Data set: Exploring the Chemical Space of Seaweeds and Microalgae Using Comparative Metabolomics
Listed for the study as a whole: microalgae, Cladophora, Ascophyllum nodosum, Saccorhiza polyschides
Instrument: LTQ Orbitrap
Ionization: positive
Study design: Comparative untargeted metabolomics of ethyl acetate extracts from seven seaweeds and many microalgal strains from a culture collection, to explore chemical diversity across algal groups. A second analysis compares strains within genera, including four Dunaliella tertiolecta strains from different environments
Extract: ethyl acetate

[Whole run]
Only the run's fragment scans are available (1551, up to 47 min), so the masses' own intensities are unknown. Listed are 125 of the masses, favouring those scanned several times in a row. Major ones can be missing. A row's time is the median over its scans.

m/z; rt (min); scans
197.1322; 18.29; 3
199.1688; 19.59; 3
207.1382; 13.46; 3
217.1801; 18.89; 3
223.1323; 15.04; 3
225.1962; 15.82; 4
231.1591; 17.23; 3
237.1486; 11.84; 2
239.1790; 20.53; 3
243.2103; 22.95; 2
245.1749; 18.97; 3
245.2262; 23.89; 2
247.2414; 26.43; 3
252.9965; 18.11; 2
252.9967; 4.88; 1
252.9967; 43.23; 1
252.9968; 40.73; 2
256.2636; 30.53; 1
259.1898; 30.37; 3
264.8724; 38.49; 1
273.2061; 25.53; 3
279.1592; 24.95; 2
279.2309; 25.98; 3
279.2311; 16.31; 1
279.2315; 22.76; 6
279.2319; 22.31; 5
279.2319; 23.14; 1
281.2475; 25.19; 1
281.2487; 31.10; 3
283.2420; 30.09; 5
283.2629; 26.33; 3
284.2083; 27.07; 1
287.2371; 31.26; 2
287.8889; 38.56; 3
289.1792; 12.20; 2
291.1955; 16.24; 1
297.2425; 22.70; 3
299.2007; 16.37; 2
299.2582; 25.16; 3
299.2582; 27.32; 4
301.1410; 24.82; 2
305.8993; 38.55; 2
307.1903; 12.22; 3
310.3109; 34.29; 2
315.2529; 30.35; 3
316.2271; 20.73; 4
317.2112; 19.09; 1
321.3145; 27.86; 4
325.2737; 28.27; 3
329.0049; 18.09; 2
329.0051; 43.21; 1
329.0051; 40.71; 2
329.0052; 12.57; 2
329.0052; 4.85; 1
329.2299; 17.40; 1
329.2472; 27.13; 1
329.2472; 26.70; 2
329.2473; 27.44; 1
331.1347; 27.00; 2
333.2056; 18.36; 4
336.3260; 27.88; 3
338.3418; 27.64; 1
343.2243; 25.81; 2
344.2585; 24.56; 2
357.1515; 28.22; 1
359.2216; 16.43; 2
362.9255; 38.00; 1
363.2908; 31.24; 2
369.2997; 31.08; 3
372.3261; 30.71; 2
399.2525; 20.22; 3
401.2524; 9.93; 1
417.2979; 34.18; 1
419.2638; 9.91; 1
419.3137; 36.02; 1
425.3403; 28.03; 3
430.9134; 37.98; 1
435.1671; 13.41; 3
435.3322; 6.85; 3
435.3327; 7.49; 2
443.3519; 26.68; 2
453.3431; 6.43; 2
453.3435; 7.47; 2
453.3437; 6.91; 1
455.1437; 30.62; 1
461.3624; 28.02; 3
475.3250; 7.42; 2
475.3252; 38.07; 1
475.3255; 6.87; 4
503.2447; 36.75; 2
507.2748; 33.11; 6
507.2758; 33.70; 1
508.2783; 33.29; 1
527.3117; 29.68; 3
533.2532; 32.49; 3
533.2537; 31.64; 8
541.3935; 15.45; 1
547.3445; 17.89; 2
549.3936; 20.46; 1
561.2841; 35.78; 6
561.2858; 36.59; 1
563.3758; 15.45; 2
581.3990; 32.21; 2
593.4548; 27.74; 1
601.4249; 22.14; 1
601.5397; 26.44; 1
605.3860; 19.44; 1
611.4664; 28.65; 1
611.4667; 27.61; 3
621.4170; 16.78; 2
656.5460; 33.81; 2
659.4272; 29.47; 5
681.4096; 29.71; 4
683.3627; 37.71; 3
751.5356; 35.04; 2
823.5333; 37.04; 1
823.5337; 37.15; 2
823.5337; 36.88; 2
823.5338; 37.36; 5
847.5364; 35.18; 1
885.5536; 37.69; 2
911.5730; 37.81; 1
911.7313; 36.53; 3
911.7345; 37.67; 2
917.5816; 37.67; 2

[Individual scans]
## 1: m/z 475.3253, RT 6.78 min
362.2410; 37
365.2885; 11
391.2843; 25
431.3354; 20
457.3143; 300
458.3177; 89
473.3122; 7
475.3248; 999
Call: Likely formula C24H44N4O4 ([M+Na]+, ion C24H44N4NaO4+).
Candidates for C24H44N4O4 [M+Na]+, with the chance of each:
25% O=C1CCCCCNC(=O)CCCCCNC(=O)CCCCCNC(=O)CCCCCN1
16% CC(C)CC1NC(=O)C(CC(C)C)NC(=O)C(CC(C)C)NC(=O)C(CC(C)C)NC1=O
4% O=C1CCCCC(=O)NCCCCCCNC(=O)CCCCC(=O)NCCCCCCN1
55% none of these
Peak formulas, by exact mass:
m/z 475.3248 precursor
m/z 457.3143 C24H42N4NaO3+ loss of H2O
m/z 431.3354 C23H44N4NaO2+ loss of CO2
m/z 362.2410 C18H33N3NaO3+ loss of C6H11NO

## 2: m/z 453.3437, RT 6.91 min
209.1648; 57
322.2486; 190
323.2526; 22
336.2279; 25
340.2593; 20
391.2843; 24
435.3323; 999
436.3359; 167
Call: Comes out with scan 1, and together they fit one molecule, C24H44N4O4, as [M+Na]+ there and [M+H]+ here. Tentatively O=C1CCCCCNC(=O)CCCCCNC(=O)CCCCCNC(=O)CCCCCN1 (C24H44N4O4, [M+H]+). Class: Lactams.
Candidates for C24H44N4O4 [M+H]+, with the chance of each:
65% O=C1CCCCCNC(=O)CCCCCNC(=O)CCCCCNC(=O)CCCCCN1
35% none of these
Peak formulas, by exact mass:
m/z 435.3323 C24H43N4O3+ loss of H2O
m/z 322.2486 C18H32N3O2+ loss of C6H13NO2
m/z 209.1648 C12H21N2O+

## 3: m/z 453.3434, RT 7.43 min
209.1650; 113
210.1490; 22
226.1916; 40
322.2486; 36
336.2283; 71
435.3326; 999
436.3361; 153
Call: Tentatively O=C1CCCCC(=O)NCCCCCCNC(=O)CCCCC(=O)NCCCCCCN1 (C24H44N4O4, [M+H]+). Class: Lactams.
Candidates for C24H44N4O4 [M+H]+, with the chance of each:
65% O=C1CCCCC(=O)NCCCCCCNC(=O)CCCCC(=O)NCCCCCCN1
8% O=C1CCCCCNC(=O)CCCCCNC(=O)CCCCCNC(=O)CCCCCN1
27% none of these
Peak formulas, by exact mass:
m/z 435.3326 C24H43N4O3+ loss of H2O
m/z 336.2283 C18H30N3O3+ loss of C6H15NO
m/z 209.1650 C12H21N2O+

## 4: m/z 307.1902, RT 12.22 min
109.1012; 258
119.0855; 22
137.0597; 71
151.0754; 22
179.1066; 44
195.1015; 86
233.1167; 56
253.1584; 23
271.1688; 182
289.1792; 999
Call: Likely formula C18H26O4 ([M+H]+, ion C18H27O4+).
Candidates for C18H26O4 [M+H]+, with the chance of each:
41% CC(=O)C=CC=C(C)C(=O)CC12OC1(C)CC(O)CC2(C)C
4% CC1(C)CC(=O)C(CCC2=C(O)CC(C)(C)CC2=O)=C(O)C1
55% none of these
Peak formulas, by exact mass:
m/z 289.1792 C18H25O3+ loss of H2O
m/z 271.1688 C18H23O2+ loss of 2 H2O
m/z 233.1167 C14H17O3+ loss of C4H10O
m/z 195.1015 C11H15O3+ loss of C7H12O
m/z 179.1066 C11H15O2+ loss of C7H12O2
m/z 137.0597 C8H9O2+ loss of C10H18O2
m/z 109.1012 C8H13+ loss of C10H14O4

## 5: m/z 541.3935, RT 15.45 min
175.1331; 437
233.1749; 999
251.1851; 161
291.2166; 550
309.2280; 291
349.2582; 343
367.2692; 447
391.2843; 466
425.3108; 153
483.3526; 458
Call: Likely PPG (9), CC(O)COC(C)COC(C)COC(C)COC(C)COC(C)COC(C)COC(C)COC(C)CO (C27H56O10, [M+H]+).
Candidates for C27H56O10 [M+H]+, with the chance of each:
73% PPG (9), CC(O)COC(C)COC(C)COC(C)COC(C)COC(C)COC(C)COC(C)COC(C)CO
27% none of these
Peak formulas, by exact mass:
m/z 483.3526 C24H51O9+ loss of C3H6O
m/z 425.3108 C21H45O8+ loss of C6H12O2
m/z 367.2692 C18H39O7+ loss of C9H18O3
m/z 349.2582 C18H37O6+ loss of C9H20O4
m/z 309.2280 C15H33O6+
m/z 291.2166 C15H31O5+
m/z 251.1851 C12H27O5+
m/z 233.1749 C12H25O4+
m/z 175.1331 C9H19O3+

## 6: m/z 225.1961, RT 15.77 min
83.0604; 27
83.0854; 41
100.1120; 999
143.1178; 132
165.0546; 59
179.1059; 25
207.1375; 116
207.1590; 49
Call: Likely Dicyclohexylurea, O=C(NC1CCCCC1)NC1CCCCC1 (C13H24N2O, [M+H]+). This scan alone may not settle the call.
Candidates for C13H24N2O [M+H]+, with the chance of each:
74% Dicyclohexylurea, O=C(NC1CCCCC1)NC1CCCCC1
26% none of these
Peak formulas, by exact mass:
m/z 143.1178 C7H15N2O+ from *NC(=O)NC1CCCCC1
m/z 100.1120 C6H14N+ from *NC1CCCCC1
m/z 83.0854 C6H11+ from *C1CCCCC1

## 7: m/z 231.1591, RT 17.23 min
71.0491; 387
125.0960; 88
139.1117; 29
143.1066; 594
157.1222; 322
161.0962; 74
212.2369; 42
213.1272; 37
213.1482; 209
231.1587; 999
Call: Likely formula C12H22O4 ([M+H]+, ion C12H23O4+).
Peak formulas, by exact mass:
m/z 231.1587 precursor
m/z 213.1482 C12H21O3+ loss of H2O
m/z 161.0962 C11H13O+
m/z 157.1222 C9H17O2+ loss of C3H6O2
m/z 143.1066 C8H15O2+ loss of C4H8O2
m/z 139.1117 C9H15O+ loss of C3H8O3
m/z 125.0960 C8H13O+ loss of C4H10O3
m/z 71.0491 C4H7O+ loss of C8H16O3

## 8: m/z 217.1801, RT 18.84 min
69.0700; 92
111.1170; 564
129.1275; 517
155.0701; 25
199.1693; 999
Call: Likely formula C12H24O3 ([M+H]+, ion C12H25O3+).
Candidates for C12H24O3 [M+H]+, with the chance of each:
10% CC(C)C(=O)OCC(C)(C)C(O)C(C)C
3% 3-hydroxy-2,4,4-trimethylpentyl 2-methylpropanoate, CC(C)C(=O)OCC(C)C(O)C(C)(C)C
87% none of these
Peak formulas, by exact mass:
m/z 199.1693 C12H23O2+ loss of H2O
m/z 129.1275 C8H17O+ loss of C4H8O2
m/z 111.1170 C8H15+ loss of C4H10O3
m/z 69.0700 C5H9+ loss of C7H16O3

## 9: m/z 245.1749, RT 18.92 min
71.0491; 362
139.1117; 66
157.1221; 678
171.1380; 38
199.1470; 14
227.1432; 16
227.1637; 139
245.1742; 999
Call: Likely formula C13H24O4 ([M+H]+, ion C13H25O4+).
Peak formulas, by exact mass:
m/z 245.1742 precursor
m/z 227.1637 C13H23O3+ loss of H2O
m/z 171.1380 C10H19O2+ loss of C3H6O2
m/z 157.1221 C9H17O2+ loss of C4H8O2
m/z 139.1117 C9H15O+ loss of C4H10O3
m/z 71.0491 C4H7O+ loss of C9H18O3

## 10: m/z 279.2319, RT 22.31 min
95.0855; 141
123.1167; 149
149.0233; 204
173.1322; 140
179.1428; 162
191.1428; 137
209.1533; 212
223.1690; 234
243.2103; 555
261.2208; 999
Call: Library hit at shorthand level: FA 18:3 | C18H30O2 | [M+H]+.
Peak formulas, by exact mass:
m/z 261.2208 C18H29O+ loss of H2O
m/z 243.2103 C18H27+ loss of 2 H2O
m/z 223.1690 C14H23O2+ loss of C4H8
m/z 209.1533 C13H21O2+ loss of C5H10
m/z 191.1428 C13H19O+ loss of C5H12O
m/z 179.1428 C12H19O+ loss of C6H12O
m/z 123.1167 C9H15+ loss of C9H16O2
m/z 95.0855 C7H11+ loss of C11H20O2

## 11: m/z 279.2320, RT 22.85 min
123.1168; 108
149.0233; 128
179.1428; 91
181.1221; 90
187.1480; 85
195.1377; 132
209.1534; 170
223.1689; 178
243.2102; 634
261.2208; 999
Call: [M+H]+ of FA 18:3, C18H30O2; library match, given at the level the spectrum supports. Double-bond position and branching are not determined.
Peak formulas, by exact mass:
m/z 261.2208 C18H29O+ loss of H2O
m/z 243.2102 C18H27+ loss of 2 H2O
m/z 223.1689 C14H23O2+ loss of C4H8
m/z 209.1534 C13H21O2+ loss of C5H10
m/z 195.1377 C12H19O2+ loss of C6H12
m/z 181.1221 C11H17O2+ loss of C7H14
m/z 179.1428 C12H19O+ loss of C6H12O
m/z 123.1168 C9H15+ loss of C9H16O2

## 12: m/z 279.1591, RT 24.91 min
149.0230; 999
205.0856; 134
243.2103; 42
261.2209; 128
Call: Likely formula C16H22O4 ([M+H]+, ion C16H23O4+).
Peak formulas, by exact mass:
m/z 205.0856 C12H13O3+ loss of C4H10O
m/z 149.0230 C8H5O3+ loss of C8H18O

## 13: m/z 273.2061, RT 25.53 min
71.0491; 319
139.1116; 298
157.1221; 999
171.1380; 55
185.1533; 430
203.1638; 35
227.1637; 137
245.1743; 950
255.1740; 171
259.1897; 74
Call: Likely formula C15H28O4 ([M+H]+, ion C15H29O4+).
Peak formulas, by exact mass:
m/z 259.1897 C14H27O4+ loss of CH2
m/z 245.1743 C13H25O4+ loss of C2H4
m/z 227.1637 C13H23O3+ loss of C2H6O
m/z 185.1533 C11H21O2+ loss of C4H8O2
m/z 171.1380 C10H19O2+ loss of C5H10O2
m/z 157.1221 C9H17O2+ loss of C6H12O2
m/z 139.1116 C9H15O+ loss of C6H14O3
m/z 71.0491 C4H7O+

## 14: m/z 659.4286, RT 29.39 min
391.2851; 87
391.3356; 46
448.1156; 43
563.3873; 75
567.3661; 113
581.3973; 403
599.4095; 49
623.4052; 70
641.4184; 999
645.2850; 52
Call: [M+H]+ of C42H58O6: Fucoxanthin, CC(=O)OC1CC(C)(C)C(=C=CC(C)=CC=CC(C)=CC=CC=C(C)C=CC=C(C)C(=O)CC23OC2(C)CC(O)CC3(C)C)C(C)(O)C1.
Candidates for C42H58O6 [M+H]+, with the chance of each:
91% Fucoxanthin, CC(=O)OC1CC(C)(C)C(=C=CC(C)=CC=CC(C)=CC=CC=C(C)C=CC=C(C)C(=O)CC23OC2(C)CC(O)CC3(C)C)C(C)(O)C1
9% none of these
Peak formulas, by exact mass:
m/z 641.4184 C42H57O5+ loss of H2O
m/z 599.4095 C40H55O4+ loss of C2H4O2
m/z 581.3973 C40H53O3+ loss of C2H6O3
m/z 563.3873 C40H51O2+
m/z 391.3356 C29H43+
m/z 391.2851 C24H39O4+

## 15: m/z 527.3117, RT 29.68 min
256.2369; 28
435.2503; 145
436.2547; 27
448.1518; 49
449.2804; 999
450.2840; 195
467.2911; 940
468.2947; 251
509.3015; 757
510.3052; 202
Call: Likely formula C30H42N2O6 ([M+H]+, ion C30H43N2O6+).
Peak formulas, by exact mass:
m/z 509.3015 C30H41N2O5+ loss of H2O
m/z 467.2911 C28H39N2O4+ loss of C2H4O2
m/z 449.2804 C28H37N2O3+ loss of C2H6O3

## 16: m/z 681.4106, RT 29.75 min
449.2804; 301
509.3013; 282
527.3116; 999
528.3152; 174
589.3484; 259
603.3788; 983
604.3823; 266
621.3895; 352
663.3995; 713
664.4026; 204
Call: Tentatively Fucoxanthin, CC(=O)OC1CC(C)(C)C(=C=CC(C)=CC=CC(C)=CC=CC=C(C)C=CC=C(C)C(=O)CC23OC2(C)CC(O)CC3(C)C)C(C)(O)C1 (C42H58O6, [M+Na]+).

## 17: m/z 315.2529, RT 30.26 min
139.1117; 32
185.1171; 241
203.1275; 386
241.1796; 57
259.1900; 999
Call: Likely Dibutyl sebacate, CCCCOC(=O)CCCCCCCCC(=O)OCCCC (C18H34O4, [M+H]+). Class: Fatty Acyls.
Candidates for C18H34O4 [M+H]+, with the chance of each:
87% Dibutyl sebacate, CCCCOC(=O)CCCCCCCCC(=O)OCCCC
13% none of these
Peak formulas, by exact mass:
m/z 259.1900 C14H27O4+ from *OC(=O)CCCCCCCCC(=O)OCCCC
m/z 241.1796 C14H25O3+ from *C(=O)CCCCCCCCC(=O)OCCCC
m/z 203.1275 C10H19O4+ loss of C8H16
m/z 185.1171 C10H17O3+ loss of C8H18O

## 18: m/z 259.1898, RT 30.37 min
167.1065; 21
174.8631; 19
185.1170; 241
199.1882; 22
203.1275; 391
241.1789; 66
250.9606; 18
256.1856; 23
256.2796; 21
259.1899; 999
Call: Likely formula C14H26O4 ([M+H]+, ion C14H27O4+). This scan alone may not settle the call.
Candidates for C14H26O4 [M+H]+, with the chance of each:
8% dibutyladipate, CCCCOC(=O)CCCCC(=O)OCCCC
4% Diisobutyl adipate, CC(C)COC(=O)CCCCC(=O)OCC(C)C
3% 10-butoxy-10-oxodecanoic acid, CCCCOC(=O)CCCCCCCCC(=O)O (in silico)
85% none of these
Peak formulas, by exact mass:
m/z 259.1899 precursor
m/z 241.1789 C14H25O3+ loss of H2O
m/z 203.1275 C10H19O4+ loss of C4H8
m/z 185.1170 C10H17O3+ loss of C4H10O

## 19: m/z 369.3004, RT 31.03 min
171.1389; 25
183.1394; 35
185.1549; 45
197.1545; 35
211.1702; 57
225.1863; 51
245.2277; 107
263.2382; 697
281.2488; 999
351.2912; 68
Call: Likely formula C22H40O4 ([M+H]+, ion C22H41O4+).

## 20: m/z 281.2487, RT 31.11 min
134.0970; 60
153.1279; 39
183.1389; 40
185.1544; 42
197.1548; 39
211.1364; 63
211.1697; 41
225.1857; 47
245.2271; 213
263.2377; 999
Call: Likely formula C18H32O2 ([M+H]+, ion C18H33O2+).
Peak formulas, by exact mass:
m/z 263.2377 C18H31O+ loss of H2O
m/z 245.2271 C18H29+ loss of 2 H2O
m/z 225.1857 C14H25O2+ loss of C4H8
m/z 211.1697 C13H23O2+ loss of C5H10
m/z 185.1544 C11H21O2+ loss of C7H12

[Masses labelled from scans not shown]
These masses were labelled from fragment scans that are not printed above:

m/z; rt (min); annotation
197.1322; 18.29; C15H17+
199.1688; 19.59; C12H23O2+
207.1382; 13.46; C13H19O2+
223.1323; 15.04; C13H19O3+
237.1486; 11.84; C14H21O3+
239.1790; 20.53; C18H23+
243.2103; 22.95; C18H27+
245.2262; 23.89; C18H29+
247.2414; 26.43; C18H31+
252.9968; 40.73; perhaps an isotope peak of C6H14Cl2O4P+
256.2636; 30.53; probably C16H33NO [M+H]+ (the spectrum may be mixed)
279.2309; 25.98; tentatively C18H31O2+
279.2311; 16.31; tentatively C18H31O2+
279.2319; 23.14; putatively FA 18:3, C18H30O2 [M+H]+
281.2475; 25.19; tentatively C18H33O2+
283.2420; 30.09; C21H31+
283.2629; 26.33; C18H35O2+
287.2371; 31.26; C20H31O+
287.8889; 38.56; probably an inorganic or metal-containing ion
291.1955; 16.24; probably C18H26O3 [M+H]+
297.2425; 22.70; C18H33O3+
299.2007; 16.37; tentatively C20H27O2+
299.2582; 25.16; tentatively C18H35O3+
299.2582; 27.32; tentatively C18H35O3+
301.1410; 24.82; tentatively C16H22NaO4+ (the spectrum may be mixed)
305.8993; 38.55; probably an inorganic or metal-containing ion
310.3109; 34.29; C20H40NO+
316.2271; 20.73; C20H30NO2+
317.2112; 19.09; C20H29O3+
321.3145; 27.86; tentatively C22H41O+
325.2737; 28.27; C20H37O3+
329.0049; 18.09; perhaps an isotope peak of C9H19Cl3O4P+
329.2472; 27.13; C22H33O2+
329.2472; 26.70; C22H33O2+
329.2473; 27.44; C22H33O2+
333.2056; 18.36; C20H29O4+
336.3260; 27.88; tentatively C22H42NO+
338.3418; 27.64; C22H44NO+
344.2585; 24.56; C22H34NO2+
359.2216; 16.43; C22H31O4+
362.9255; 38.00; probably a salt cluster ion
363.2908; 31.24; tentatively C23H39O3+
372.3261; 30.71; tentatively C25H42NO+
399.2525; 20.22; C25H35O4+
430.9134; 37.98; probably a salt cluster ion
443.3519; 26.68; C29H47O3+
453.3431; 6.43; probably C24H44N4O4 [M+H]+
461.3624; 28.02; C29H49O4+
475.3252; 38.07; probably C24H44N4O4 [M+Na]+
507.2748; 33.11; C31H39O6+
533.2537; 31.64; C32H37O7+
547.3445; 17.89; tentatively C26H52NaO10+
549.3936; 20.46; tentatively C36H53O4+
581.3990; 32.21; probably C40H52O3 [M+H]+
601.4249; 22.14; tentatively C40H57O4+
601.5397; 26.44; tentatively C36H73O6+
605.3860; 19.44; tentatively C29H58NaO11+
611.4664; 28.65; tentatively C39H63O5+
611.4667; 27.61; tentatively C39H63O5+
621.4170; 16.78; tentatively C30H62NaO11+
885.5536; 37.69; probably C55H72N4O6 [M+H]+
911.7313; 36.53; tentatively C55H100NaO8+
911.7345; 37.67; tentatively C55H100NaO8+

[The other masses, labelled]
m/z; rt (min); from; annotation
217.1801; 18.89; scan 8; probably C12H24O3 [M+H]+
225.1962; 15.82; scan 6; likely Dicyclohexylurea, C13H24N2O [M+H]+, usually a lab contaminant
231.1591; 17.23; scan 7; probably C12H22O4 [M+H]+
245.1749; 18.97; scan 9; probably C13H24O4 [M+H]+
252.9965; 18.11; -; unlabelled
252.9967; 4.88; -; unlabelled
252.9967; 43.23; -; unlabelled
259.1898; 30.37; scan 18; probably C14H26O4 [M+H]+
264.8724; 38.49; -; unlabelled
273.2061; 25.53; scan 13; probably C15H28O4 [M+H]+
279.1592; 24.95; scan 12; probably C16H22O4 [M+H]+
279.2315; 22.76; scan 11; putatively FA 18:3, C18H30O2 [M+H]+
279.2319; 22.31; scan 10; putatively FA 18:3, C18H30O2 [M+H]+
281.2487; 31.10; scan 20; probably C18H32O2 [M+H]+
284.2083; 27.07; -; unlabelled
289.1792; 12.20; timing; probably [M+H-H2O]+ of the molecule that gives 307.1903 (C18H26O4)
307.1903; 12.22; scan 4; probably C18H26O4 [M+H]+
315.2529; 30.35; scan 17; likely Dibutyl sebacate, C18H34O4 [M+H]+, usually a lab contaminant
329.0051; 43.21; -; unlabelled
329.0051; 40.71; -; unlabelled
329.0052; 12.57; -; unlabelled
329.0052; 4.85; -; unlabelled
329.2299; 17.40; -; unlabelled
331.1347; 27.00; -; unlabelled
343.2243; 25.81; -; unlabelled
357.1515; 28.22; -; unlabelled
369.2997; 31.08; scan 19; probably C22H40O4 [M+H]+
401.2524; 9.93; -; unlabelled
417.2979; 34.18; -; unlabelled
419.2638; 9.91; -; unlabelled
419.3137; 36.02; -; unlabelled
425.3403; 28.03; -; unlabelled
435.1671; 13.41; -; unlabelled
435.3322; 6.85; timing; probably [M+H-H2O]+ of the molecule that gives 453.3437 (tentatively O=C1CCCCCNC(=O)CCCCCNC(=O)CCCCCNC(=O)CCCCCN1), usually a lab contaminant
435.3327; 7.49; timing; probably [M+H-H2O]+ of the molecule that gives 453.3435 (tentatively O=C1CCCCC(=O)NCCCCCCNC(=O)CCCCC(=O)NCCCCCCN1), usually a lab contaminant
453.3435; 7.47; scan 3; tentatively O=C1CCCCC(=O)NCCCCCCNC(=O)CCCCC(=O)NCCCCCCN1, C24H44N4O4 [M+H]+, usually a lab contaminant
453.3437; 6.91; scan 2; tentatively O=C1CCCCCNC(=O)CCCCCNC(=O)CCCCCNC(=O)CCCCCN1, C24H44N4O4 [M+H]+, usually a lab contaminant
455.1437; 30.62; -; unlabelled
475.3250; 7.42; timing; probably [M+Na]+ of the molecule that gives 453.3435 (tentatively O=C1CCCCC(=O)NCCCCCCNC(=O)CCCCC(=O)NCCCCCCN1), usually a lab contaminant
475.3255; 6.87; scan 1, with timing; probably [M+Na]+ of the molecule that gives 453.3437 (tentatively O=C1CCCCCNC(=O)CCCCCNC(=O)CCCCCNC(=O)CCCCCN1), usually a lab contaminant
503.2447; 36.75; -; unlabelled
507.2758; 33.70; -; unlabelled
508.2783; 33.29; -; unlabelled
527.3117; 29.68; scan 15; probably C30H42N2O6 [M+H]+
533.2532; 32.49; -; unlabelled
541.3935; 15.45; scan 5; likely PPG (9), C27H56O10 [M+H]+, usually a lab contaminant
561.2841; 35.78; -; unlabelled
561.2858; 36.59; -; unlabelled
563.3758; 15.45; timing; probably [M+Na]+ of the molecule that gives 541.3935 (likely PPG (9)), usually a lab contaminant
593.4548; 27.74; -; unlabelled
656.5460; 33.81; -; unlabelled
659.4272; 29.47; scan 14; Fucoxanthin, C42H58O6 [M+H]+
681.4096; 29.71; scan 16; tentatively Fucoxanthin, C42H58O6 [M+Na]+
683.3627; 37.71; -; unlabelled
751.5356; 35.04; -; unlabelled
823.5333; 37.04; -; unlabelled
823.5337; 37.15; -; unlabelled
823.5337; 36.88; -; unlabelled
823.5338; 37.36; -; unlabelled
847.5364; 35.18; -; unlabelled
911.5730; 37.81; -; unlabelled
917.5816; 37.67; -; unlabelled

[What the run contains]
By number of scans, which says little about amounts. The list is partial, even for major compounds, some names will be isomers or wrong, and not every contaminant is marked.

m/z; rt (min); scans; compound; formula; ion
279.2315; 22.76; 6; putatively FA 18:3; C18H30O2; [M+H]+
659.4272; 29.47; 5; Fucoxanthin; C42H58O6; [M+H]+
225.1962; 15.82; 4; likely Dicyclohexylurea, usually a lab contaminant; C13H24N2O; [M+H]+
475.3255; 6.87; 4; tentatively O=C1CCCCCNC(=O)CCCCCNC(=O)CCCCCNC(=O)CCCCCN1, usually a lab contaminant; C24H44N4O4; probably [M+Na]+
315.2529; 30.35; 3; likely Dibutyl sebacate, usually a lab contaminant; C18H34O4; [M+H]+
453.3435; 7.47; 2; tentatively O=C1CCCCC(=O)NCCCCCCNC(=O)CCCCC(=O)NCCCCCCN1, usually a lab contaminant; C24H44N4O4; [M+H]+
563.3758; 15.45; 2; likely PPG (9), usually a lab contaminant; C27H56O10; probably [M+Na]+